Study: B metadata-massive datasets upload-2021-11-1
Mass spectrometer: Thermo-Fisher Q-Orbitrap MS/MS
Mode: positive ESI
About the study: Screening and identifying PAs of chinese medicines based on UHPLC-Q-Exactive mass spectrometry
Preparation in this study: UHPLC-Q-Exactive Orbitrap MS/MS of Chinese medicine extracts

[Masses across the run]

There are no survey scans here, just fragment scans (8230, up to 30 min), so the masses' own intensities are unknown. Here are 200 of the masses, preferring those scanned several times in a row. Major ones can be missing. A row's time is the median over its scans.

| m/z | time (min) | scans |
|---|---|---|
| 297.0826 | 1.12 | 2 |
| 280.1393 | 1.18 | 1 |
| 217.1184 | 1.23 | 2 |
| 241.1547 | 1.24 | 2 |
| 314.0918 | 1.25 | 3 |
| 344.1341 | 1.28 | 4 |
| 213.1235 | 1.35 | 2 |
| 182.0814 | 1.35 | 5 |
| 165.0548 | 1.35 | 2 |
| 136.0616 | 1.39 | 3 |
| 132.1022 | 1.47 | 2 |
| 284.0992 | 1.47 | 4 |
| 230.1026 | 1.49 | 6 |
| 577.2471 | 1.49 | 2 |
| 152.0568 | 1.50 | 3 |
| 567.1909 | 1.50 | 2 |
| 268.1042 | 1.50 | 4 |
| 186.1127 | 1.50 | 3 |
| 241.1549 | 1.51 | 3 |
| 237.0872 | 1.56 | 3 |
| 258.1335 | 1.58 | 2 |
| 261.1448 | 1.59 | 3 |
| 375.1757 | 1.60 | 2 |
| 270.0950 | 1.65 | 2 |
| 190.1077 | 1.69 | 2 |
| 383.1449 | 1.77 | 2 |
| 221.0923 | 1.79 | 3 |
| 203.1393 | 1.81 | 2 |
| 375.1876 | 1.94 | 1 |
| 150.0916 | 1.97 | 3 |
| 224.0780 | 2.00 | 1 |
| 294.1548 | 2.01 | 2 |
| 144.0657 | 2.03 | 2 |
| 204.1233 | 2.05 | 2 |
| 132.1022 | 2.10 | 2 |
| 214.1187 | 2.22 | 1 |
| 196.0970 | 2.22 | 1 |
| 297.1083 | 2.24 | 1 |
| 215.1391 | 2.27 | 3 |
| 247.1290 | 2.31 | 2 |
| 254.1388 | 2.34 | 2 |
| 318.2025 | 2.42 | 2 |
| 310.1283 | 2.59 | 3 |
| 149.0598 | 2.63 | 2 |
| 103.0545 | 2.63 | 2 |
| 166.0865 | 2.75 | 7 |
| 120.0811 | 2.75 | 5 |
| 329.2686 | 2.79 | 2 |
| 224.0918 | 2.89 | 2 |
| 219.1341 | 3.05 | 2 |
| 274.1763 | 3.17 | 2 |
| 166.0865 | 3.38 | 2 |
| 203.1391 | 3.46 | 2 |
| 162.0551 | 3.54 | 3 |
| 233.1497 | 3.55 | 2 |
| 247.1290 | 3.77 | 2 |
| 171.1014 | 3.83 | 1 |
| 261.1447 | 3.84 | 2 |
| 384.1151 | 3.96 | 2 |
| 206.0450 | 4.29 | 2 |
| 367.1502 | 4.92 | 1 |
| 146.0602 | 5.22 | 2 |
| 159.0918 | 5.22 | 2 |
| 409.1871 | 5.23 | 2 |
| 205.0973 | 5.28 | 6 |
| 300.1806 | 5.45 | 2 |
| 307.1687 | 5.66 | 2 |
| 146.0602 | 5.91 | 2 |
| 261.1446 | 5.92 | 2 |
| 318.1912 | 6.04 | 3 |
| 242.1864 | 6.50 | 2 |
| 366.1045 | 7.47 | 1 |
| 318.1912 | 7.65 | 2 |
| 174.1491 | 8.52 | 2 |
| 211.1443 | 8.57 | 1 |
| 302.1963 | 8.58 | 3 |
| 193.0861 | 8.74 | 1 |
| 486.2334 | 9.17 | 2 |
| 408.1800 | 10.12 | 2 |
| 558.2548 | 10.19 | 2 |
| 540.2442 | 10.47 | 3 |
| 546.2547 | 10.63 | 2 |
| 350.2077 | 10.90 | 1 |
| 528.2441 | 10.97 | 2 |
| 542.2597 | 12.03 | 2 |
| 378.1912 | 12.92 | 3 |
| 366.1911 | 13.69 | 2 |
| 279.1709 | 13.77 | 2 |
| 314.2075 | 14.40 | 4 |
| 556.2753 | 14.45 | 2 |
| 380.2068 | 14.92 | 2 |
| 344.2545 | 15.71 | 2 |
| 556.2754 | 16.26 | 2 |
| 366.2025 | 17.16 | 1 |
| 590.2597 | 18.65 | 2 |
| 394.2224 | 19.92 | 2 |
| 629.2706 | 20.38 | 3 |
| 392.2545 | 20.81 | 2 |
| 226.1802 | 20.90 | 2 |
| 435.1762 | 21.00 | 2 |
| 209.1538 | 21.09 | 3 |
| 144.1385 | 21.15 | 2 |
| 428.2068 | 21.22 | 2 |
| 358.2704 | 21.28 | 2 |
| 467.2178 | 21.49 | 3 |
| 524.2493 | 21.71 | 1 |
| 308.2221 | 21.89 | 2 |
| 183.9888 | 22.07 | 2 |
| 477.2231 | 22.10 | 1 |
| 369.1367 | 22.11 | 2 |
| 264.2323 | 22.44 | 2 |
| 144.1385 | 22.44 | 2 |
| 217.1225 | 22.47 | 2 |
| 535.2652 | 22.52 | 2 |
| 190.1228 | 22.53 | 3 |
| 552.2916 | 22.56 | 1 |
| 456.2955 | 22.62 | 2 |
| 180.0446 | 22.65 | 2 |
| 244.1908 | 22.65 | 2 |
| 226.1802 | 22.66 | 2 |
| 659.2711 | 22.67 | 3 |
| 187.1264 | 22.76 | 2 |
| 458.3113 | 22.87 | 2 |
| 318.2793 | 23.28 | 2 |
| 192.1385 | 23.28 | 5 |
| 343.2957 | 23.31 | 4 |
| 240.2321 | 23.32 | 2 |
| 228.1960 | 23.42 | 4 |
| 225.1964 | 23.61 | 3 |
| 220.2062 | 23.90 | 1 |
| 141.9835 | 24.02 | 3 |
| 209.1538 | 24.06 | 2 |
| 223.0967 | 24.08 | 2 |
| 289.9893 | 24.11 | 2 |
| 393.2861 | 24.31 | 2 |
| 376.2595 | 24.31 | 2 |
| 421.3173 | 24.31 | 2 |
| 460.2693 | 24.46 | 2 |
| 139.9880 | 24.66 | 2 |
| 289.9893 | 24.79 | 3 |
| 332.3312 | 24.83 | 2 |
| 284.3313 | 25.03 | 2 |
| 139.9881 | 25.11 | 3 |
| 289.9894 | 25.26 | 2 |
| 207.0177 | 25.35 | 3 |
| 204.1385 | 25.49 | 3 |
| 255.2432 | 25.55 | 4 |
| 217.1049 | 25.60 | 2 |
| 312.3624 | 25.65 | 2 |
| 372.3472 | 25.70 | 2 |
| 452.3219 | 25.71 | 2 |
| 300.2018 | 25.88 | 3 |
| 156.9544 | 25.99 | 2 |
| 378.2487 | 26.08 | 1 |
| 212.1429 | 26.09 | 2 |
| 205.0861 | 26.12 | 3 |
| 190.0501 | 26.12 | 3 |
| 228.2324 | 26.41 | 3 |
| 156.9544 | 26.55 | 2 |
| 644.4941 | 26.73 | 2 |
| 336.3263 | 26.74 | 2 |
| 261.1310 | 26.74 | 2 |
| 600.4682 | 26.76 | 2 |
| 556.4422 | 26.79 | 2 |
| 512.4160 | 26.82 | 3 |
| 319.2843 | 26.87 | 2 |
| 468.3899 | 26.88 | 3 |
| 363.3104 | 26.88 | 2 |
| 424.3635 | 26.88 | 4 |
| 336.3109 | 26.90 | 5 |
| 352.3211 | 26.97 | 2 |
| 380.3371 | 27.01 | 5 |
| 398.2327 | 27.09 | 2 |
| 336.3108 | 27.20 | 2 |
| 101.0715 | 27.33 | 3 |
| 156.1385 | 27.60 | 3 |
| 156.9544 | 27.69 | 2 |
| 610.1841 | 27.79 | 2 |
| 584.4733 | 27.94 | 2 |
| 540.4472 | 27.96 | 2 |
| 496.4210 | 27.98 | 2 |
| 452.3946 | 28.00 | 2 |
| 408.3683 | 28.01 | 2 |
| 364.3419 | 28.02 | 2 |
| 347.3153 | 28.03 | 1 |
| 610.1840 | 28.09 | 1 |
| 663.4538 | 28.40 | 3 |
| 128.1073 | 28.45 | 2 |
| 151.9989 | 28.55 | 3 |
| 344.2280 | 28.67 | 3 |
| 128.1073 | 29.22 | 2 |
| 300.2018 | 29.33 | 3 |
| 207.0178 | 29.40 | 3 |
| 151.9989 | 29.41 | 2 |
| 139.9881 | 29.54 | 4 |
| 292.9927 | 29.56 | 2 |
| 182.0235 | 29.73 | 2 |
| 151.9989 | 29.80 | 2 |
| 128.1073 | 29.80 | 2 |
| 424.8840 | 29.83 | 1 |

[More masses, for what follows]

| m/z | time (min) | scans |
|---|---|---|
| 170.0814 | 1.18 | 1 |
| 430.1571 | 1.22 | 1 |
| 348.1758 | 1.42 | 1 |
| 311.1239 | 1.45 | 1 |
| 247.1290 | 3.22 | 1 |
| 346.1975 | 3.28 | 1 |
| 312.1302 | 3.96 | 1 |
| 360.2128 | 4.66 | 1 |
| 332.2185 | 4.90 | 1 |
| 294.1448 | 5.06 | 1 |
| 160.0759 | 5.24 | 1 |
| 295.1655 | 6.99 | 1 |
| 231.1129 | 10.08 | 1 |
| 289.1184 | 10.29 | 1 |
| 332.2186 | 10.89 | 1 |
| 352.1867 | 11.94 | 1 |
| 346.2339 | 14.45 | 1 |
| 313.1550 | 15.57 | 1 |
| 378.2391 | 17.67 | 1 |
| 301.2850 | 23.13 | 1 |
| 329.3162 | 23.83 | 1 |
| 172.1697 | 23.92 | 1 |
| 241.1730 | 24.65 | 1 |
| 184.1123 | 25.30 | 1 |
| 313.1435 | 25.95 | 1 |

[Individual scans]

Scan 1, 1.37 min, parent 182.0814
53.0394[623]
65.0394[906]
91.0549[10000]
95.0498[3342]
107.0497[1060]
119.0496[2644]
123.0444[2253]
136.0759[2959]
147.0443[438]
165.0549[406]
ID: C9H11NO3, seen as [M+H]+. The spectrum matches Tyrosine, NC(Cc1ccc(O)cc1)C(=O)O (MSI level 2). Belongs to Organic acids and derivatives / Carboxylic acids and derivatives.
Peaks:
  m/z 65.0394 C5H5+ (loss of C4H7NO3)
  m/z 91.0549 C7H7+ benzyl/tropylium
  m/z 95.0498 C6H7O+ (piece *c1ccc(O)cc1)
  m/z 107.0497 C7H7O+ hydroxybenzyl
  m/z 119.0496 C8H7O+ (loss of CH5NO2)
  m/z 123.0444 C7H7O2+ (loss of C2H5NO)
  m/z 136.0759 C8H10NO+ tyrosine immonium
  m/z 147.0443 C9H7O2+ (loss of H2O + NH3)
  m/z 165.0549 C9H9O3+ (loss of NH3)

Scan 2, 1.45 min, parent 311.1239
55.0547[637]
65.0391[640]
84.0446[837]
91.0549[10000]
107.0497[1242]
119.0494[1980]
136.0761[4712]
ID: [M+H]+ of C14H18N2O6; probably tyrosylglutamic acid, NC(Cc1ccc(O)cc1)C(=O)NC(CCC(=O)O)C(=O)O or a near isomer. Estimated probability 0.73. Likely class: Carboxylic acids and derivatives.
Peaks:
  m/z 55.0547 C4H7+
  m/z 65.0391 C5H5+
  m/z 84.0446 C4H6NO+
  m/z 91.0549 C7H7+
  m/z 107.0497 C7H7O+
  m/z 119.0494 C8H7O+ (loss of C6H12N2O5)
  m/z 136.0761 C8H10NO+ (loss of C6H9NO5)

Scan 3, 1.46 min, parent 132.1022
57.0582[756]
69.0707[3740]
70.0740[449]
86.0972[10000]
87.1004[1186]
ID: [M+H]+ of C6H13NO2; probably Isoleucine, CCC(C)C(N)C(=O)O or a near isomer. Estimated probability 0.73. Likely class: Carboxylic acids and derivatives.
Peaks:
  m/z 69.0707 C5H9+ (loss of CH5NO2)
  m/z 86.0972 C5H12N+ (loss of CH2O2)

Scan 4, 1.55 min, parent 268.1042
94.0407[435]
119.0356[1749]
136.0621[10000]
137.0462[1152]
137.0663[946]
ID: Neutral formula C10H13N5O4 ([M+H]+); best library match Adenosine, SMILES Nc1ncnc2c1ncn2C1OC(CO)C(O)C1O. Compound class: Nucleosides, nucleotides, and analogues / Purine nucleosides.
Peaks:
  m/z 94.0407 C4H4N3+ (loss of C6H10N2O4)
  m/z 119.0356 C5H3N4+ (loss of C5H11NO4)
  m/z 136.0621 C5H6N5+ protonated adenine
  m/z 137.0462 C5H5N4O+ (loss of C5H9NO3)

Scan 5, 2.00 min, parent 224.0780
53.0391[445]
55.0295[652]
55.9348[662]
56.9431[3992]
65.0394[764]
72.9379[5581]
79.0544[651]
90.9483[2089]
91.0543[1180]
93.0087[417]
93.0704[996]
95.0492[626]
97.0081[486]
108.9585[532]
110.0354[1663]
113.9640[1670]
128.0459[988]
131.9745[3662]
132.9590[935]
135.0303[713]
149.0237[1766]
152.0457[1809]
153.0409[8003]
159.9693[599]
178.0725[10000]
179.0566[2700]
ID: [M+H]+ of C8H9N5O3; probably N2-Carboxyethyl-guanine, O=C(O)CCNc1nc2nc[nH]c2c(=O)[nH]1 or a near isomer. Estimated probability 0.71.
Ranked candidates for C8H9N5O3 [M+H]+:
  2-[(6-oxo-1,7-dihydropurin-2-yl)amino]propanoic acid, CC(Nc1nc2nc[nH]c2c(=O)[nH]1)C(=O)O, p=0.06
  N2-Carboxyethyl-guanine, O=C(O)CCNc1nc2nc[nH]c2c(=O)[nH]1, p=0.06
  not listed, p=0.88
Peaks:
  m/z 53.0391 C4H5+ (loss of C4H5N5O3)
  m/z 55.0295 C2H3N2+ (loss of C6H7N3O3)
  m/z 65.0394 C5H5+ (loss of C3H5N5O3)
  m/z 93.0087 C4HN2O+ (loss of C4H9N3O2)
  m/z 110.0354 C4H4N3O+ (loss of C4H6N2O2)
  m/z 128.0459 C4H6N3O2+ (loss of C4H4N2O)
  m/z 135.0303 C5H3N4O+ (loss of C3H7NO2)
  m/z 152.0457 C6H6N3O2+ (loss of C2H4N2O)
  m/z 153.0409 C5H5N4O2+ (loss of C3H5NO)
  m/z 178.0725 C7H8N5O+ (loss of CH2O2)
  m/z 179.0566 C7H7N4O2+ (loss of CH3NO)

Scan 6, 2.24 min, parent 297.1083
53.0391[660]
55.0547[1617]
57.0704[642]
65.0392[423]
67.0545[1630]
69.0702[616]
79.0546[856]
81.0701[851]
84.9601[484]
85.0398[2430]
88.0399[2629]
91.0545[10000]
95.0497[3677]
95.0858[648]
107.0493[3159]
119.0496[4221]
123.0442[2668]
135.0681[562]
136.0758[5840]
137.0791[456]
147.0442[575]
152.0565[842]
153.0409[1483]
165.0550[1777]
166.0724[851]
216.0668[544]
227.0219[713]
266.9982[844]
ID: [M+H]+ of C13H16N2O6; a weak lead is Tyrosyl-Aspartate, NC(Cc1ccc(O)cc1)C(=O)NC(CC(=O)O)C(=O)O or something close to it. Estimated probability 0.51. Likely class: Carboxylic acids and derivatives.
Ranked candidates for C13H16N2O6 [M+H]+:
  Tyrosyl-Aspartate, NC(Cc1ccc(O)cc1)C(=O)NC(CC(=O)O)C(=O)O, p=0.25
  not listed, p=0.75
Peaks:
  m/z 53.0391 C4H5+
  m/z 55.0547 C4H7+
  m/z 57.0704 C4H9+
  m/z 65.0392 C5H5+
  m/z 67.0545 C5H7+
  m/z 69.0702 C5H9+
  m/z 79.0546 C6H7+
  m/z 81.0701 C6H9+
  m/z 85.0398 C3H5N2O+
  m/z 88.0399 C3H6NO2+
  m/z 91.0545 C7H7+
  m/z 95.0497 C6H7O+
  m/z 95.0858 C7H11+
  m/z 107.0493 C7H7O+ (loss of C6H10N2O5)
  m/z 119.0496 C8H7O+ (loss of C5H10N2O5)
  m/z 123.0442 C7H7O2+ (loss of C6H10N2O4)
  m/z 136.0758 C8H10NO+ (loss of C5H7NO5)
  m/z 147.0442 C9H7O2+ (loss of C4H10N2O4)
  m/z 152.0565 C4H10NO5+ (loss of C9H7NO)
  m/z 165.0550 C9H9O3+ (loss of C4H8N2O3)
  m/z 166.0724 C5H12NO5+ (loss of C8H5NO)
  m/z 216.0668 C12H10NO3+

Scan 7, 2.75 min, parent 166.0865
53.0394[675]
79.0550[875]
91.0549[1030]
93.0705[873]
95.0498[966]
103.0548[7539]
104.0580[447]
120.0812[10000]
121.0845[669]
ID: [M+H]+, C9H11NO2, c1cccc(CC(N)C(=O)O)c1, Phenylalanine [level 2]. (Organic acids and derivatives > Carboxylic acids and derivatives).
Peaks:
  m/z 53.0394 C4H5+ (loss of C5H7NO2)
  m/z 79.0550 C6H7+ (piece *c1ccccc1)
  m/z 91.0549 C7H7+ benzyl/tropylium
  m/z 93.0705 C7H9+ (piece *Cc1ccccc1)
  m/z 95.0498 C6H7O+ (loss of C3H5NO)
  m/z 103.0548 C8H7+ (loss of CH5NO2)
  m/z 120.0812 C8H10N+ phenylalanine immonium

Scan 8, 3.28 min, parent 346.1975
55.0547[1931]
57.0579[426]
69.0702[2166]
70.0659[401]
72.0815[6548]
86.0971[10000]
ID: [M+H]+ of C15H27N3O6; a weak lead is Ile-Asp-Val, CCC(C)C(N)C(=O)NC(CC(=O)O)C(=O)NC(C(=O)O)C(C)C or something close to it. Estimated probability 0.61. Likely class: Polypeptides.
Peaks:
  m/z 55.0547 C4H7+
  m/z 69.0702 C5H9+
  m/z 70.0659 C4H8N+
  m/z 72.0815 C4H10N+
  m/z 86.0971 C5H12N+

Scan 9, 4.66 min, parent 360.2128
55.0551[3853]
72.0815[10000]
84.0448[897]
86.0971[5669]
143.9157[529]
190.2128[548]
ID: [M+H]+ of C16H29N3O6; a weak lead is Ile-Val-Glu, CCC(C)C(N)C(=O)NC(C(=O)NC(CCC(=O)O)C(=O)O)C(C)C or something close to it. Estimated probability 0.52. Likely class: Polypeptides.
Ranked candidates for C16H29N3O6 [M+H]+:
  Ile-Val-Glu, CCC(C)C(N)C(=O)NC(C(=O)NC(CCC(=O)O)C(=O)O)C(C)C, p=0.28
  Leu-Val-Glu, CC(C)CC(N)C(=O)NC(C(=O)NC(CCC(=O)O)C(=O)O)C(C)C, p=0.06
  Val-Ile-Glu, CCC(C)C(NC(=O)C(N)C(C)C)C(=O)NC(CCC(=O)O)C(=O)O, p=0.04
  not listed, p=0.62
Peaks:
  m/z 55.0551 C4H7+
  m/z 72.0815 C4H10N+
  m/z 84.0448 C4H6NO+
  m/z 86.0971 C5H12N+

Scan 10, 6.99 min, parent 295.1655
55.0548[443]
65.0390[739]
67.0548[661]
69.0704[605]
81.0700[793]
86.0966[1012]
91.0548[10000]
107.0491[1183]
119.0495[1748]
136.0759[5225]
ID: [M+H]+ of C15H22N2O4; probably H-Tyr-Leu-OH, CC(C)CC(NC(=O)C(N)Cc1ccc(O)cc1)C(=O)O or a near isomer. Estimated probability 0.83. Likely class: Carboxylic acids and derivatives.
Ranked candidates for C15H22N2O4 [M+H]+:
  H-Tyr-Leu-OH, CC(C)CC(NC(=O)C(N)Cc1ccc(O)cc1)C(=O)O, p=0.18
  not listed, p=0.82
Peaks:
  m/z 55.0548 C4H7+
  m/z 65.0390 C5H5+
  m/z 67.0548 C5H7+
  m/z 69.0704 C5H9+
  m/z 81.0700 C6H9+
  m/z 86.0966 C5H12N+
  m/z 91.0548 C7H7+
  m/z 107.0491 C7H7O+ (loss of C8H16N2O3)
  m/z 119.0495 C8H7O+ (loss of C7H16N2O3)
  m/z 136.0759 C8H10NO+ (loss of C7H13NO3)

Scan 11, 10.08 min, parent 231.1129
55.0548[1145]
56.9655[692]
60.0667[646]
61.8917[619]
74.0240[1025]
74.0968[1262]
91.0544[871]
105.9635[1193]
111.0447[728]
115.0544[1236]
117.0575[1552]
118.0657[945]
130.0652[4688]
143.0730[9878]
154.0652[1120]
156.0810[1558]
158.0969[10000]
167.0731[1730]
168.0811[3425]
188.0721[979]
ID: C13H14N2O2, [M+H]+: Tetrahydroharman-3-carboxylic acid or an isomer (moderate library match). CC1NC(C(=O)O)Cc2c1[nH]c1ccccc21. Class: Alkaloids and derivatives / Harmala alkaloids.
Peaks:
  m/z 74.0240 C2H4NO2+ (loss of C11H11N)
  m/z 91.0544 C7H7+ (loss of C6H8N2O2)
  m/z 115.0544 C9H7+ (loss of C4H8N2O2)
  m/z 117.0575 C8H7N+•
  m/z 118.0657 C8H8N+ (loss of C5H7NO2)
  m/z 130.0652 C9H8N+ (loss of C4H7NO2)
  m/z 143.0730 C10H9N+•
  m/z 154.0652 C11H8N+ (loss of C2H7NO2)
  m/z 156.0810 C11H10N+ (loss of C2H5NO2)
  m/z 158.0969 C11H12N+ (loss of C2H3NO2)
  m/z 167.0731 C12H9N+•
  m/z 168.0811 C12H10N+ (loss of CH5NO2)

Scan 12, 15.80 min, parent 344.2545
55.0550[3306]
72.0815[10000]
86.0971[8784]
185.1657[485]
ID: [M+H]+ of C17H33N3O4; a weak lead is Val-Leu-Ile, CCC(C)C(NC(=O)C(CC(C)C)NC(=O)C(N)C(C)C)C(=O)O or something close to it. Estimated probability 0.51. Likely class: Polypeptides.
Peaks:
  m/z 55.0550 C4H7+
  m/z 72.0815 C4H10N+
  m/z 86.0971 C5H12N+
  m/z 185.1657 C10H21N2O+ (loss of C7H13NO3)

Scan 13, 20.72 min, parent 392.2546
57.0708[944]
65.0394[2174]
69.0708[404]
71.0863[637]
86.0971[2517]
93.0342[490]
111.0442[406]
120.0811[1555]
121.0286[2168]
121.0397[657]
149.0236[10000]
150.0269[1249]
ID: [M+H]+ of C21H33N3O4; a weak lead is Leu-Leu-Phe, CC(C)CC(N)C(=O)NC(CC(C)C)C(=O)NC(Cc1ccccc1)C(=O)O or something close to it. Estimated probability 0.52. Likely class: Polypeptides. This scan alone may not settle the call.
Ranked candidates for C21H33N3O4 [M+H]+:
  Leu-Leu-Phe, CC(C)CC(N)C(=O)NC(CC(C)C)C(=O)NC(Cc1ccccc1)C(=O)O, p=0.21
  Leu-Ile-Phe, CCC(C)C(NC(=O)C(N)CC(C)C)C(=O)NC(Cc1ccccc1)C(=O)O, p=0.09
  Ile-Leu-Phe, CCC(C)C(N)C(=O)NC(CC(C)C)C(=O)NC(Cc1ccccc1)C(=O)O, p=0.05
  Ile-Ile-Phe, CCC(C)C(N)C(=O)NC(C(=O)NC(Cc1ccccc1)C(=O)O)C(C)CC, p=0.05
  not listed, p=0.60
Peaks:
  m/z 57.0708 C4H9+
  m/z 65.0394 C5H5+
  m/z 69.0708 C5H9+
  m/z 71.0863 C5H11+
  m/z 86.0971 C5H12N+
  m/z 93.0342 C6H5O+
  m/z 111.0442 C6H7O2+
  m/z 120.0811 C8H10N+
  m/z 121.0286 C7H5O2+
  m/z 121.0397 C6H5N2O+
  m/z 149.0236 C8H5O3+

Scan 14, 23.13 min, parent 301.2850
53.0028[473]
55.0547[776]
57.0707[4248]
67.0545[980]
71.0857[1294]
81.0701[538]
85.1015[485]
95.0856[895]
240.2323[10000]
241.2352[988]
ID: [M+H]+ of C17H36N2O2; probably lauramidopropyl dimethylamine oxide, CCCCCCCCCCCC(=O)NCCC[N+](C)(C)[O-] or a near isomer. Estimated probability 0.74.
Peaks:
  m/z 53.0028 C3HO+
  m/z 55.0547 C4H7+
  m/z 57.0707 C4H9+
  m/z 67.0545 C5H7+
  m/z 71.0857 C5H11+
  m/z 81.0701 C6H9+
  m/z 85.1015 C6H13+
  m/z 95.0856 C7H11+
  m/z 240.2323 C15H30NO+ (loss of C2H7NO)

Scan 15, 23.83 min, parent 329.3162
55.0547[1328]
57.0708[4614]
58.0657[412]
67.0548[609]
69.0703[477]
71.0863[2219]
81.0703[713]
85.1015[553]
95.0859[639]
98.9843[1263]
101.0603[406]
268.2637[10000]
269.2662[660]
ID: [M+H]+ of C19H40N2O2; probably N,N-dimethyl-3-(tetradecanoylamino)propan-1-amine oxide, CCCCCCCCCCCCCC(=O)NCCC[N+](C)(C)[O-] or a near isomer. Estimated probability 0.76. Likely class: Fatty Acyls.
Peaks:
  m/z 55.0547 C4H7+
  m/z 57.0708 C4H9+
  m/z 58.0657 C3H8N+
  m/z 67.0548 C5H7+
  m/z 69.0703 C5H9+
  m/z 71.0863 C5H11+
  m/z 81.0703 C6H9+
  m/z 85.1015 C6H13+
  m/z 95.0859 C7H11+
  m/z 101.0603 C5H9O2+
  m/z 268.2637 C17H34NO+ (loss of C2H7NO)

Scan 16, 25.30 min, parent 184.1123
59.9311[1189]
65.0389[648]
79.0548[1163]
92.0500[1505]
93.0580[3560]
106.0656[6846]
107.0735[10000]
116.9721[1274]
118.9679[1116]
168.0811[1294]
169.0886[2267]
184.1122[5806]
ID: [M+H]+ of C13H13N; a weak lead is 4-methyl-N-phenylaniline, Cc1ccc(Nc2ccccc2)cc1 or something close to it. Estimated probability 0.52. Likely class: Benzene and substituted derivatives.
Peaks:
  m/z 65.0389 C5H5+ (loss of C8H9N)
  m/z 79.0548 C6H7+ (loss of C7H7N)
  m/z 92.0500 C6H6N+ (loss of C7H8)
  m/z 93.0580 C6H7N+•
  m/z 106.0656 C7H8N+ (loss of C6H6)
  m/z 107.0735 C7H9N+•
  m/z 168.0811 C12H10N+ (loss of CH4)
  m/z 169.0886 C12H11N+•
  m/z 184.1122 C13H14N+ precursor

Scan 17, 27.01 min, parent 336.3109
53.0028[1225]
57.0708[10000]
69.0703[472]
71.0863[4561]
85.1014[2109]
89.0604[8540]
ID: [M+NH4]+ of C18H38O4; probably Triethylene Glycol Monododecyl Ether, CCCCCCCCCCCCOCCOCCOCCO or a near isomer. Estimated probability 0.78. Likely class: Organooxygen compounds.
Peaks:
  m/z 53.0028 C3HO+
  m/z 57.0708 C4H9+
  m/z 69.0703 C5H9+
  m/z 71.0863 C5H11+
  m/z 85.1014 C6H13+

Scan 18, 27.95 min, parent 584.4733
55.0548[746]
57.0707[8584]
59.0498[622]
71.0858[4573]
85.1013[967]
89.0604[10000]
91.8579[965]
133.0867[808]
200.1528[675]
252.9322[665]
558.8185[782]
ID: [M+NH4]+ of C30H62O9; a weak lead is CCCCCCCCCCCCCCOCCOCCOCCOCCOCCOCCOCCOCCO or something close to it. Estimated probability 0.57. Likely class: Organooxygen compounds.
Peaks:
  m/z 55.0548 C4H7+
  m/z 57.0707 C4H9+
  m/z 59.0498 C3H7O+
  m/z 71.0858 C5H11+
  m/z 85.1013 C6H13+
  m/z 89.0604 C4H9O2+
  m/z 133.0867 C6H13O3+

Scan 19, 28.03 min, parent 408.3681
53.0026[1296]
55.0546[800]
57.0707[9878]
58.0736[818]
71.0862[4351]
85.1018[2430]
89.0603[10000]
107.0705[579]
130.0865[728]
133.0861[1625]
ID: [M+NH4]+ of C22H46O5; a weak lead is 2-[2-[2-(2-tetradecoxyethoxy)ethoxy]ethoxy]ethanol, CCCCCCCCCCCCCCOCCOCCOCCOCCO or something close to it. Estimated probability 0.56. Likely class: Organooxygen compounds.
Peaks:
  m/z 53.0026 C3HO+
  m/z 55.0546 C4H7+
  m/z 57.0707 C4H9+
  m/z 71.0862 C5H11+
  m/z 85.1018 C6H13+
  m/z 107.0705 C4H11O3+

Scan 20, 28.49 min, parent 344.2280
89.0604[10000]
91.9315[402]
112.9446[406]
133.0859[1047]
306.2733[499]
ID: C14H30O8, seen as [M+NH4]+; assigned to heptaethylene glycol, OCCOCCOCCOCCOCCOCCOCCO. Estimated probability 0.93. Likely class: Organooxygen compounds.
Ranked candidates for C14H30O8 [M+NH4]+:
  heptaethylene glycol, OCCOCCOCCOCCOCCOCCOCCO, p=0.93
  not listed, p=0.07
Peaks:
  m/z 89.0604 C4H9O2+ (piece *CCOCCO)
  m/z 133.0859 C6H13O3+ (piece *CCOCCOCCO)

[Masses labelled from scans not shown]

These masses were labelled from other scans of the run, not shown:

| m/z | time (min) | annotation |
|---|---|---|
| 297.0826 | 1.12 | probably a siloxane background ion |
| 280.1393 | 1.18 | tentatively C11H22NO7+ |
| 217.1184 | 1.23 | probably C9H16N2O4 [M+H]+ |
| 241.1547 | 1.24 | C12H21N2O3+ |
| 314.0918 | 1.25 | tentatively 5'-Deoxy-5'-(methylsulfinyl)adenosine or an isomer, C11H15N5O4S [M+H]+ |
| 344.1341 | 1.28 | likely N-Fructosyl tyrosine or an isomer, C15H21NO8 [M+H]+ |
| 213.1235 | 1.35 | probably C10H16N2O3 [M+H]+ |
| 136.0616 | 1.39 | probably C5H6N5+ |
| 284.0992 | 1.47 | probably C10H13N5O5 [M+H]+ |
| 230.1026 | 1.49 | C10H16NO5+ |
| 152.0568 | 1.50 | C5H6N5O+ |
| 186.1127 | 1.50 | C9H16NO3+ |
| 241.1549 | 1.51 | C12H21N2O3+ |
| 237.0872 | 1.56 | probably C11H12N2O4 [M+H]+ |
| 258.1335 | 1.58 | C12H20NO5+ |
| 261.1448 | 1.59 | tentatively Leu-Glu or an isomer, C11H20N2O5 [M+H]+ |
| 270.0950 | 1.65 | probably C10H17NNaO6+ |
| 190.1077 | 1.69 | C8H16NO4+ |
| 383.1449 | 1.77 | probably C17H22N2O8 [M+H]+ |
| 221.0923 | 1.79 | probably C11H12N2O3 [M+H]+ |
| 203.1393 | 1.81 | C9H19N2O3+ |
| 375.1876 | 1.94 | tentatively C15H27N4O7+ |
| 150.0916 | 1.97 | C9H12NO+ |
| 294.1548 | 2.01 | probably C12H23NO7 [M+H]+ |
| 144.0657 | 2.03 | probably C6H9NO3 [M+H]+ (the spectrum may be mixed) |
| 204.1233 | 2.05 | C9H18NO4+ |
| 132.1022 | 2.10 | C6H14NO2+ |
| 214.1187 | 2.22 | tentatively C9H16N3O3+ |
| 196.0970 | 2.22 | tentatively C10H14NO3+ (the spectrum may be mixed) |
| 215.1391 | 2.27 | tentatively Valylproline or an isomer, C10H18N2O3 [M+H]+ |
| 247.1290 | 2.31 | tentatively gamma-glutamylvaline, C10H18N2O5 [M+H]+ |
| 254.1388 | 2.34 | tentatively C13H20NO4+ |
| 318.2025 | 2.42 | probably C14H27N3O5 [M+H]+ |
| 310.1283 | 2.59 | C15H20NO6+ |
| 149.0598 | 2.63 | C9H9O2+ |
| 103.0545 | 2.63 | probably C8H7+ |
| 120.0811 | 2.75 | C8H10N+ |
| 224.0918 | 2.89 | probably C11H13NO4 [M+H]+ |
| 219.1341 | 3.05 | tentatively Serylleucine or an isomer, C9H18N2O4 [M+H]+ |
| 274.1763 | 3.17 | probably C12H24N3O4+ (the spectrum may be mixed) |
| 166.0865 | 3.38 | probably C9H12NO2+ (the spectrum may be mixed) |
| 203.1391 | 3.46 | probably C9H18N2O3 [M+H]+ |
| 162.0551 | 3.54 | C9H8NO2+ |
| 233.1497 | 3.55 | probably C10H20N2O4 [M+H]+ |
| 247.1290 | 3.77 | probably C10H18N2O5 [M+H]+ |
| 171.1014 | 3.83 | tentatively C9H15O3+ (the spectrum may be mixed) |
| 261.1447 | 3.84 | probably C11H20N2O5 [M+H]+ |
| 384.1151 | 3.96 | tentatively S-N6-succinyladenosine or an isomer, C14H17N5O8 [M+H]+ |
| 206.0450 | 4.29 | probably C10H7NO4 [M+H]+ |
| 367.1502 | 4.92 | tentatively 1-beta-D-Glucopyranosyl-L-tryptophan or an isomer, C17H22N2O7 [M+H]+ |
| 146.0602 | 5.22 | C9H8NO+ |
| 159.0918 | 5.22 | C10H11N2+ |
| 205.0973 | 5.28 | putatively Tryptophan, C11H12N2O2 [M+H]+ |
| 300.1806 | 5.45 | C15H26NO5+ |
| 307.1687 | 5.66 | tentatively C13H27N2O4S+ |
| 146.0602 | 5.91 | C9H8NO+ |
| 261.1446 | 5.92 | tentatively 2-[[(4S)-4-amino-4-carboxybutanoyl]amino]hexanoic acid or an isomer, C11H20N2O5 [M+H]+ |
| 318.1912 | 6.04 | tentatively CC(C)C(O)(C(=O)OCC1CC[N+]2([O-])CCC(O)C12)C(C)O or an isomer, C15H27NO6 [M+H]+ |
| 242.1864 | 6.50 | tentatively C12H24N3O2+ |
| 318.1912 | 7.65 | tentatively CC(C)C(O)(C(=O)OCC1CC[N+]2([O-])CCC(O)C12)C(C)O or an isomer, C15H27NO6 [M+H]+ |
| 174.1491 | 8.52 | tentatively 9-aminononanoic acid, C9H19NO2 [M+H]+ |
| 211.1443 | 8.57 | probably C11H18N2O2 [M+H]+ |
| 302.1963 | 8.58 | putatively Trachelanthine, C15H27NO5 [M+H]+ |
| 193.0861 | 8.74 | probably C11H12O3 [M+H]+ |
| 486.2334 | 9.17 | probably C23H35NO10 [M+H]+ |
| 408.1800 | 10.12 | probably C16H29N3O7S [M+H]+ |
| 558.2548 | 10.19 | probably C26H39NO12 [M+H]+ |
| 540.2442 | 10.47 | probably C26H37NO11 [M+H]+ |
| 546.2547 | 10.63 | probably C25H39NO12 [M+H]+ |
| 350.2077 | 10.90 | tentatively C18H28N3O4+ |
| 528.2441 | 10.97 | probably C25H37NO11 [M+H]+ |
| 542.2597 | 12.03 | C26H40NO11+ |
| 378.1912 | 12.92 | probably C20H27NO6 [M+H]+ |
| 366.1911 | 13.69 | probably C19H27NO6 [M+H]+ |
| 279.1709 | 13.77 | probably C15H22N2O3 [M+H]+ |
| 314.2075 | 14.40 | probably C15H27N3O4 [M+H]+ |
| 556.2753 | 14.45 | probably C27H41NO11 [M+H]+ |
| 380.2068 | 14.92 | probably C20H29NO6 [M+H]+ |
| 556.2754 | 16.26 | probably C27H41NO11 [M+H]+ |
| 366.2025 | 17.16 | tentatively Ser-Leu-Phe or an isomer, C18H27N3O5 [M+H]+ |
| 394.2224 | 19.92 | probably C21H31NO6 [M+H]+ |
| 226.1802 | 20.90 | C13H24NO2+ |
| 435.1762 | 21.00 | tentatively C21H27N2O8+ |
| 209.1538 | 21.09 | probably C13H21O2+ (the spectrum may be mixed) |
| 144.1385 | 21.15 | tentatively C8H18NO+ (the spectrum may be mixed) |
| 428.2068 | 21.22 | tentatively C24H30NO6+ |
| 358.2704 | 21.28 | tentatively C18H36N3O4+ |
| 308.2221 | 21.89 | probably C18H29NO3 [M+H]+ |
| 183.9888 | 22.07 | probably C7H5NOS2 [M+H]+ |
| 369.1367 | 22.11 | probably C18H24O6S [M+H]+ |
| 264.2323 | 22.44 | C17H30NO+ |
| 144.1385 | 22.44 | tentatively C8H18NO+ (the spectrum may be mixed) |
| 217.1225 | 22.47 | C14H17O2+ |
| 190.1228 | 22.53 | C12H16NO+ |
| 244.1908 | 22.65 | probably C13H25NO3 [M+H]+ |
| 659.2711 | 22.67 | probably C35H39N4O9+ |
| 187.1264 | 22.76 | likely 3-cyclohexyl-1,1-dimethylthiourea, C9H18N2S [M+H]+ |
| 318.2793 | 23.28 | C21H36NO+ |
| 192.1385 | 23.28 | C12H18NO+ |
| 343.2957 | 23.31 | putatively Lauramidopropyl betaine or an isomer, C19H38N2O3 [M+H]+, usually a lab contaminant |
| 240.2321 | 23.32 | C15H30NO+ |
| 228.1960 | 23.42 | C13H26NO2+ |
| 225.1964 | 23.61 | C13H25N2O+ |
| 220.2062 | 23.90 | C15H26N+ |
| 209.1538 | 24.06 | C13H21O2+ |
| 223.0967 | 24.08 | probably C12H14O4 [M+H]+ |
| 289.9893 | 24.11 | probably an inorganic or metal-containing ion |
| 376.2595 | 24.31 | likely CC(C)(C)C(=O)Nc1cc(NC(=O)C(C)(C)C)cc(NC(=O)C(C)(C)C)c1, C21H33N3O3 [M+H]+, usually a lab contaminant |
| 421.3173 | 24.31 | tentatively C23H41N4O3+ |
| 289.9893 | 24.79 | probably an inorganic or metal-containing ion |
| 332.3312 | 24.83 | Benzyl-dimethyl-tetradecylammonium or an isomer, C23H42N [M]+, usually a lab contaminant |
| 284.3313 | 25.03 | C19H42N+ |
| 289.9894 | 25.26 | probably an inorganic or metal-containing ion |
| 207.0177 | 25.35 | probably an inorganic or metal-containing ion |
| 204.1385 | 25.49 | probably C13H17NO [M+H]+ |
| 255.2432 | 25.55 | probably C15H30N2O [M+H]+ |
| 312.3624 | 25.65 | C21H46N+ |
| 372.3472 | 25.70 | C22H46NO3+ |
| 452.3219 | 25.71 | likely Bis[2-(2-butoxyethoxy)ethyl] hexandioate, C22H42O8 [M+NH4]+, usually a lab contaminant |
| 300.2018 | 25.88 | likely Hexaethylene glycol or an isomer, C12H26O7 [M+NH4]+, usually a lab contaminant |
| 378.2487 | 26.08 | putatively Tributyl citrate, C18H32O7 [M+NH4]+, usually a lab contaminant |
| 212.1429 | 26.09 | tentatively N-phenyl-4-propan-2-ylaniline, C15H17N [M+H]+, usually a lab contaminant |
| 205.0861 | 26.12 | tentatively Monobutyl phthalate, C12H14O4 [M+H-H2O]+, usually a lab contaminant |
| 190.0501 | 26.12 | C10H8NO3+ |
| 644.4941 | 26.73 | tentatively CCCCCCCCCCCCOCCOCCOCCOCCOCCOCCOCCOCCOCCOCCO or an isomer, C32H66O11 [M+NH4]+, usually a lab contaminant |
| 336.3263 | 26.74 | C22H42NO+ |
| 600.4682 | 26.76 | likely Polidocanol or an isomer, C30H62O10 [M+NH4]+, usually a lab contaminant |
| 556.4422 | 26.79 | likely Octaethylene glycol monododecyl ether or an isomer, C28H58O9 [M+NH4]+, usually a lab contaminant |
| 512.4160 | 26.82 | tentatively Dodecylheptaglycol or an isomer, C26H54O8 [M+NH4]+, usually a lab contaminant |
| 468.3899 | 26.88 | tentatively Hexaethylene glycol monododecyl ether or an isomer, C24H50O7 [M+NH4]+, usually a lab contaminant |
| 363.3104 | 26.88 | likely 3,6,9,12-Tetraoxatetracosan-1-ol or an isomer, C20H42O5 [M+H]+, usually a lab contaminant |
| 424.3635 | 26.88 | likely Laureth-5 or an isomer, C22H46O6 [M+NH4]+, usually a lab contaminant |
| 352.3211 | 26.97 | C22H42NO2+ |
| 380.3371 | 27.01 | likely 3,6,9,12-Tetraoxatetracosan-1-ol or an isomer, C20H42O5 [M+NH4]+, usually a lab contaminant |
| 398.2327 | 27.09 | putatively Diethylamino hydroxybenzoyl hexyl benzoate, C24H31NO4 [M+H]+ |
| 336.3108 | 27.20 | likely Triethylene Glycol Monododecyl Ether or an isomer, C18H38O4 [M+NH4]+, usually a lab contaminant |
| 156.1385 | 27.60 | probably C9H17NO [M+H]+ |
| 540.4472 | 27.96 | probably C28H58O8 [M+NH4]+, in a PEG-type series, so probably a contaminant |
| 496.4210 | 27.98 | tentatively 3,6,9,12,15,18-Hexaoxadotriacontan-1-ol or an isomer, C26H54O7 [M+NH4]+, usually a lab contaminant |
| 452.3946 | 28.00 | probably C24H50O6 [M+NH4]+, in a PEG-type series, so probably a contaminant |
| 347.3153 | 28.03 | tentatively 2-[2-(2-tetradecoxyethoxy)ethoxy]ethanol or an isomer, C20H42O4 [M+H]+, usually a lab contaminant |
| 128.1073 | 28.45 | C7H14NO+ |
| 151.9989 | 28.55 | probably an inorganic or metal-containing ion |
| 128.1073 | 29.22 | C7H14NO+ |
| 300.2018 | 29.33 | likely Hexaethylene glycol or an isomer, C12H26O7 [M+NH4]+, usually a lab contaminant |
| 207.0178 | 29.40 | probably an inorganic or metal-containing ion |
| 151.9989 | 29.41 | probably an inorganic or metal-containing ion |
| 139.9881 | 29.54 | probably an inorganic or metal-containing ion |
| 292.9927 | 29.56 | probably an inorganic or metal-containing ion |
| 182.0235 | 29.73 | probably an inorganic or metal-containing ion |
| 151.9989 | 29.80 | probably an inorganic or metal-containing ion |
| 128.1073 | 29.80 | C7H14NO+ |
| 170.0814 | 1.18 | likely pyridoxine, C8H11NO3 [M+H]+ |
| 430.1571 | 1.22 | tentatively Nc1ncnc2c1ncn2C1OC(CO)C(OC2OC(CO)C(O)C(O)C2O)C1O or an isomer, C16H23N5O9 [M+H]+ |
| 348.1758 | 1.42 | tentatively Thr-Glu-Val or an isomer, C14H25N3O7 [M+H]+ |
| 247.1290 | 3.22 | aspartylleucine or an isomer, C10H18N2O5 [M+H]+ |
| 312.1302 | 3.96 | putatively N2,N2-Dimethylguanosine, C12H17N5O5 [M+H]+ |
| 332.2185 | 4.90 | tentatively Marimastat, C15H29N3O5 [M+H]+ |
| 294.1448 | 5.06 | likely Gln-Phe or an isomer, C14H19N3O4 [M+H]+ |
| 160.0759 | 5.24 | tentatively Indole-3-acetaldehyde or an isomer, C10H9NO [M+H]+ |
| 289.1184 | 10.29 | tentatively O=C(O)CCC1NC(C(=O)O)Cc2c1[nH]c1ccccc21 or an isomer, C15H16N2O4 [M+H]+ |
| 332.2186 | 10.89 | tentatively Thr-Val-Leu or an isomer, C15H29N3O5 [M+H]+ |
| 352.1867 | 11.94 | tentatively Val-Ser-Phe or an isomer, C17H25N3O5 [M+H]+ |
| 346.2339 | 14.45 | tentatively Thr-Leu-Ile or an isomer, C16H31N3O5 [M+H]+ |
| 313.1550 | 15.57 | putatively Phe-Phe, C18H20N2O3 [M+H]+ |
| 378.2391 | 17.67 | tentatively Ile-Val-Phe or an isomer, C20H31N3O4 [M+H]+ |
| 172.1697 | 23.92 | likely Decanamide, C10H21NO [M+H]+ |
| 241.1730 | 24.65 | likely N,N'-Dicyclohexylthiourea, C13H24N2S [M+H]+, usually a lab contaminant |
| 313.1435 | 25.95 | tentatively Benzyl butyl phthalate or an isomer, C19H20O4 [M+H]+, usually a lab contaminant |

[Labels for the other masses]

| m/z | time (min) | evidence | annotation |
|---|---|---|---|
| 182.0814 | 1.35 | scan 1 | putatively Tyrosine, C9H11NO3 [M+H]+ |
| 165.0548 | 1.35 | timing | probably [M+H-NH3]+ of the molecule that gives 182.0814 (putatively Tyrosine) |
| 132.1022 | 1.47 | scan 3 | likely Isoleucine or an isomer, C6H13NO2 [M+H]+ |
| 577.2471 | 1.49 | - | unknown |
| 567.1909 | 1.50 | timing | probably [2M+H]+ of the molecule that gives 284.0992 (C10H13N5O5) |
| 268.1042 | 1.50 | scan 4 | putatively Adenosine, C10H13N5O4 [M+H]+ |
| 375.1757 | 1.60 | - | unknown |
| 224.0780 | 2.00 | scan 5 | likely N2-Carboxyethyl-guanine or an isomer, C8H9N5O3 [M+H]+ |
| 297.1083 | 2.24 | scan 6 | tentatively Tyrosyl-Aspartate or an isomer, C13H16N2O6 [M+H]+ |
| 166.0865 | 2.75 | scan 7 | putatively Phenylalanine, C9H11NO2 [M+H]+ |
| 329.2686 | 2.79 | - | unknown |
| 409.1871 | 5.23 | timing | probably [2M+H]+ of the molecule that gives 205.0973 (putatively Tryptophan) |
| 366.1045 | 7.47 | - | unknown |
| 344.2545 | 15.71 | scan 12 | tentatively Val-Leu-Ile or an isomer, C17H33N3O4 [M+H]+ |
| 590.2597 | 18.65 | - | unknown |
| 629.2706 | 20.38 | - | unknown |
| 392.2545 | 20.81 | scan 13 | tentatively Leu-Leu-Phe or an isomer, C21H33N3O4 [M+H]+ |
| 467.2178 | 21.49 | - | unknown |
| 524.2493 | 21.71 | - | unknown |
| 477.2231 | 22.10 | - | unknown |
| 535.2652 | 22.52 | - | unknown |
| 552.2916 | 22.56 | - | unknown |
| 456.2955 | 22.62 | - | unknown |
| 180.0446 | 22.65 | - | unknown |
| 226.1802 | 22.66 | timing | probably [M+H-H2O]+ of the molecule that gives 244.1908 (C13H25NO3) |
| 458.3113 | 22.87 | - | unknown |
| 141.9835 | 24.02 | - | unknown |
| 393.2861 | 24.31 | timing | probably [M+NH4]+ of the molecule that gives 376.2595 (C21H33N3O3), usually a lab contaminant |
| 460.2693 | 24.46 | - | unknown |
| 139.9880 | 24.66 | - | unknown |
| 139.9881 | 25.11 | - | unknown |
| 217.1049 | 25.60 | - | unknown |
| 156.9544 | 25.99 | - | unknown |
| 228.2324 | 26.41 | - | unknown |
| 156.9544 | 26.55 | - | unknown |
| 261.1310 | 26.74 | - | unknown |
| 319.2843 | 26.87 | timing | probably [M+H]+ of the molecule that gives 336.3109 (likely Triethylene Glycol Monododecyl Ether or an isomer), usually a lab contaminant |
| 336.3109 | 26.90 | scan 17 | likely Triethylene Glycol Monododecyl Ether or an isomer, C18H38O4 [M+NH4]+, usually a lab contaminant |
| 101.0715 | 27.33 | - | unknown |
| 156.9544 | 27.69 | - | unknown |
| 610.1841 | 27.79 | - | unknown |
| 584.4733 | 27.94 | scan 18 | tentatively CCCCCCCCCCCCCCOCCOCCOCCOCCOCCOCCOCCOCCO or an isomer, C30H62O9 [M+NH4]+, usually a lab contaminant |
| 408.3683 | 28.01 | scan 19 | tentatively 2-[2-[2-(2-tetradecoxyethoxy)ethoxy]ethoxy]ethanol or an isomer, C22H46O5 [M+NH4]+, usually a lab contaminant |
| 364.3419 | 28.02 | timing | probably [M+NH4]+ of the molecule that gives 347.3153 (tentatively 2-[2-(2-tetradecoxyethoxy)ethoxy]ethanol or an isomer), usually a lab contaminant |
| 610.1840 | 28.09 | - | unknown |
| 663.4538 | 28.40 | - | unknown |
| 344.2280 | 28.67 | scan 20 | heptaethylene glycol, C14H30O8 [M+NH4]+, usually a lab contaminant |
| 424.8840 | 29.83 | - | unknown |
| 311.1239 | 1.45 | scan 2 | likely tyrosylglutamic acid or an isomer, C14H18N2O6 [M+H]+ |
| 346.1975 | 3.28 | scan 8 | tentatively Ile-Asp-Val or an isomer, C15H27N3O6 [M+H]+ |
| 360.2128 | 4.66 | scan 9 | tentatively Ile-Val-Glu or an isomer, C16H29N3O6 [M+H]+ |
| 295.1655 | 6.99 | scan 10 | likely H-Tyr-Leu-OH or an isomer, C15H22N2O4 [M+H]+ |
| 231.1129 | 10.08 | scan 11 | tentatively Tetrahydroharman-3-carboxylic acid or an isomer, C13H14N2O2 [M+H]+ |
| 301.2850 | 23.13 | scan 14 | likely lauramidopropyl dimethylamine oxide or an isomer, C17H36N2O2 [M+H]+, usually a lab contaminant |
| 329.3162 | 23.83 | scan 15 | likely N,N-dimethyl-3-(tetradecanoylamino)propan-1-amine oxide or an isomer, C19H40N2O2 [M+H]+, usually a lab contaminant |
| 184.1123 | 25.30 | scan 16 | tentatively 4-methyl-N-phenylaniline or an isomer, C13H13N [M+H]+, usually a lab contaminant |

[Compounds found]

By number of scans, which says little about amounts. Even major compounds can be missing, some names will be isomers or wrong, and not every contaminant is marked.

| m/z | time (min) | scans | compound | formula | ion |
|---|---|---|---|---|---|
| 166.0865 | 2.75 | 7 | putatively Phenylalanine | C9H11NO2 | [M+H]+ |
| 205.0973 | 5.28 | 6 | putatively Tryptophan | C11H12N2O2 | [M+H]+ |
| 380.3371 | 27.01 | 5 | likely 3,6,9,12-Tetraoxatetracosan-1-ol or an isomer, usually a lab contaminant | C20H42O5 | [M+NH4]+ |
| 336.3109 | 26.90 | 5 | likely Triethylene Glycol Monododecyl Ether or an isomer, usually a lab contaminant | C18H38O4 | [M+NH4]+ |
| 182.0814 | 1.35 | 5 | putatively Tyrosine | C9H11NO3 | [M+H]+ |
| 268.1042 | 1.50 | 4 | putatively Adenosine | C10H13N5O4 | [M+H]+ |
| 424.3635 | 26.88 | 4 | likely Laureth-5 or an isomer, usually a lab contaminant | C22H46O6 | [M+NH4]+ |
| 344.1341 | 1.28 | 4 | likely N-Fructosyl tyrosine or an isomer | C15H21NO8 | [M+H]+ |
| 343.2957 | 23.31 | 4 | putatively Lauramidopropyl betaine or an isomer, usually a lab contaminant | C19H38N2O3 | [M+H]+ |
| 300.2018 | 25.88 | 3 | likely Hexaethylene glycol or an isomer, usually a lab contaminant | C12H26O7 | [M+NH4]+ |
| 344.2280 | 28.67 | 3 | heptaethylene glycol, usually a lab contaminant | C14H30O8 | [M+NH4]+ |
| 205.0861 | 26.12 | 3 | tentatively Monobutyl phthalate, usually a lab contaminant | C12H14O4 | [M+H-H2O]+ |
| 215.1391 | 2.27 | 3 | tentatively Valylproline or an isomer | C10H18N2O3 | [M+H]+ |
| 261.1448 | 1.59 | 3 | tentatively Leu-Glu or an isomer | C11H20N2O5 | [M+H]+ |
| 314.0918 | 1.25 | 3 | tentatively 5'-Deoxy-5'-(methylsulfinyl)adenosine or an isomer | C11H15N5O4S | [M+H]+ |
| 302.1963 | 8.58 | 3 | putatively Trachelanthine | C15H27NO5 | [M+H]+ |
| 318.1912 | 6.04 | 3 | tentatively CC(C)C(O)(C(=O)OCC1CC[N+]2([O-])CCC(O)C12)C(C)O or an isomer | C15H27NO6 | [M+H]+ |
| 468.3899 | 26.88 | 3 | tentatively Hexaethylene glycol monododecyl ether or an isomer, usually a lab contaminant | C24H50O7 | [M+NH4]+ |
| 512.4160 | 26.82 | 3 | tentatively Dodecylheptaglycol or an isomer, usually a lab contaminant | C26H54O8 | [M+NH4]+ |
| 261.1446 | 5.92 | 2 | tentatively 2-[[(4S)-4-amino-4-carboxybutanoyl]amino]hexanoic acid or an isomer | C11H20N2O5 | [M+H]+ |
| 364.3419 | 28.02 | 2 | tentatively 2-[2-(2-tetradecoxyethoxy)ethoxy]ethanol or an isomer, usually a lab contaminant | C20H42O4 | probably [M+NH4]+ |
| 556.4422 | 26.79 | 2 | likely Octaethylene glycol monododecyl ether or an isomer, usually a lab contaminant | C28H58O9 | [M+NH4]+ |
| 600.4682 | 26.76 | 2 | likely Polidocanol or an isomer, usually a lab contaminant | C30H62O10 | [M+NH4]+ |
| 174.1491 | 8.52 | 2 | tentatively 9-aminononanoic acid | C9H19NO2 | [M+H]+ |
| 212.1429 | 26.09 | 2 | tentatively N-phenyl-4-propan-2-ylaniline, usually a lab contaminant | C15H17N | [M+H]+ |
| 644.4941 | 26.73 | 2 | tentatively CCCCCCCCCCCCOCCOCCOCCOCCOCCOCCOCCOCCOCCOCCO or an isomer, usually a lab contaminant | C32H66O11 | [M+NH4]+ |
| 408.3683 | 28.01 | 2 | tentatively 2-[2-[2-(2-tetradecoxyethoxy)ethoxy]ethoxy]ethanol or an isomer, usually a lab contaminant | C22H46O5 | [M+NH4]+ |
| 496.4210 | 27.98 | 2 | tentatively 3,6,9,12,15,18-Hexaoxadotriacontan-1-ol or an isomer, usually a lab contaminant | C26H54O7 | [M+NH4]+ |
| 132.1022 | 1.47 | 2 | likely Isoleucine or an isomer | C6H13NO2 | [M+H]+ |
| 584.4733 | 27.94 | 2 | tentatively CCCCCCCCCCCCCCOCCOCCOCCOCCOCCOCCOCCOCCO or an isomer, usually a lab contaminant | C30H62O9 | [M+NH4]+ |
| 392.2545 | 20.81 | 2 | tentatively Leu-Leu-Phe or an isomer | C21H33N3O4 | [M+H]+ |
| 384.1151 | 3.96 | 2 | tentatively S-N6-succinyladenosine or an isomer | C14H17N5O8 | [M+H]+ |
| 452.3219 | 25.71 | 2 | likely Bis[2-(2-butoxyethoxy)ethyl] hexandioate, usually a lab contaminant | C22H42O8 | [M+NH4]+ |
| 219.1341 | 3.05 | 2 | tentatively Serylleucine or an isomer | C9H18N2O4 | [M+H]+ |
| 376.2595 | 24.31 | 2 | likely CC(C)(C)C(=O)Nc1cc(NC(=O)C(C)(C)C)cc(NC(=O)C(C)(C)C)c1, usually a lab contaminant | C21H33N3O3 | [M+H]+ |
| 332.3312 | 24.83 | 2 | Benzyl-dimethyl-tetradecylammonium or an isomer, usually a lab contaminant | C23H42N | [M]+ |
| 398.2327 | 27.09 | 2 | putatively Diethylamino hydroxybenzoyl hexyl benzoate | C24H31NO4 | [M+H]+ |
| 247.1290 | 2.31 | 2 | tentatively gamma-glutamylvaline | C10H18N2O5 | [M+H]+ |
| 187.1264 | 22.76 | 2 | likely 3-cyclohexyl-1,1-dimethylthiourea | C9H18N2S | [M+H]+ |
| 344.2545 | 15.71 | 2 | tentatively Val-Leu-Ile or an isomer | C17H33N3O4 | [M+H]+ |
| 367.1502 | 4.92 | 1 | tentatively 1-beta-D-Glucopyranosyl-L-tryptophan or an isomer | C17H22N2O7 | [M+H]+ |
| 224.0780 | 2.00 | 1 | likely N2-Carboxyethyl-guanine or an isomer | C8H9N5O3 | [M+H]+ |
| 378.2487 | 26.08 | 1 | putatively Tributyl citrate, usually a lab contaminant | C18H32O7 | [M+NH4]+ |
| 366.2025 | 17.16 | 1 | tentatively Ser-Leu-Phe or an isomer | C18H27N3O5 | [M+H]+ |
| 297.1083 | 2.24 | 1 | tentatively Tyrosyl-Aspartate or an isomer | C13H16N2O6 | [M+H]+ |
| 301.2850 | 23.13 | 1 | likely lauramidopropyl dimethylamine oxide or an isomer, usually a lab contaminant | C17H36N2O2 | [M+H]+ |
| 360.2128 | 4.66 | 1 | tentatively Ile-Val-Glu or an isomer | C16H29N3O6 | [M+H]+ |
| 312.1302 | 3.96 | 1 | putatively N2,N2-Dimethylguanosine | C12H17N5O5 | [M+H]+ |
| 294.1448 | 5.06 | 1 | likely Gln-Phe or an isomer | C14H19N3O4 | [M+H]+ |
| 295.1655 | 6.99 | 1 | likely H-Tyr-Leu-OH or an isomer | C15H22N2O4 | [M+H]+ |
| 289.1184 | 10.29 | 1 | tentatively O=C(O)CCC1NC(C(=O)O)Cc2c1[nH]c1ccccc21 or an isomer | C15H16N2O4 | [M+H]+ |
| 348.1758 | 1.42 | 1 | tentatively Thr-Glu-Val or an isomer | C14H25N3O7 | [M+H]+ |
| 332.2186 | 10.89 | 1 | tentatively Thr-Val-Leu or an isomer | C15H29N3O5 | [M+H]+ |
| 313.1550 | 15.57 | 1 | putatively Phe-Phe | C18H20N2O3 | [M+H]+ |
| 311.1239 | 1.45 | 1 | likely tyrosylglutamic acid or an isomer | C14H18N2O6 | [M+H]+ |
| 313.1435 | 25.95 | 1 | tentatively Benzyl butyl phthalate or an isomer, usually a lab contaminant | C19H20O4 | [M+H]+ |
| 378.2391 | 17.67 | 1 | tentatively Ile-Val-Phe or an isomer | C20H31N3O4 | [M+H]+ |
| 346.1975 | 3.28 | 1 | tentatively Ile-Asp-Val or an isomer | C15H27N3O6 | [M+H]+ |
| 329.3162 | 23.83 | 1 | likely N,N-dimethyl-3-(tetradecanoylamino)propan-1-amine oxide or an isomer, usually a lab contaminant | C19H40N2O2 | [M+H]+ |
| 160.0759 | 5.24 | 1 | tentatively Indole-3-acetaldehyde or an isomer | C10H9NO | [M+H]+ |
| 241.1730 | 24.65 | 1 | likely N,N'-Dicyclohexylthiourea, usually a lab contaminant | C13H24N2S | [M+H]+ |
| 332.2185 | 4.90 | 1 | tentatively Marimastat | C15H29N3O5 | [M+H]+ |
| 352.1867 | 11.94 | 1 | tentatively Val-Ser-Phe or an isomer | C17H25N3O5 | [M+H]+ |
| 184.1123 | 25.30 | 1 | tentatively 4-methyl-N-phenylaniline or an isomer, usually a lab contaminant | C13H13N | [M+H]+ |
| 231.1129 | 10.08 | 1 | tentatively Tetrahydroharman-3-carboxylic acid or an isomer | C13H14N2O2 | [M+H]+ |
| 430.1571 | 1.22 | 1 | tentatively Nc1ncnc2c1ncn2C1OC(CO)C(OC2OC(CO)C(O)C(O)C2O)C1O or an isomer | C16H23N5O9 | [M+H]+ |
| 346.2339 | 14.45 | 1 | tentatively Thr-Leu-Ile or an isomer | C16H31N3O5 | [M+H]+ |
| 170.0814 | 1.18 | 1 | likely pyridoxine | C8H11NO3 | [M+H]+ |
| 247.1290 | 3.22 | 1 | aspartylleucine or an isomer | C10H18N2O5 | [M+H]+ |
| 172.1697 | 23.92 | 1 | likely Decanamide | C10H21NO | [M+H]+ |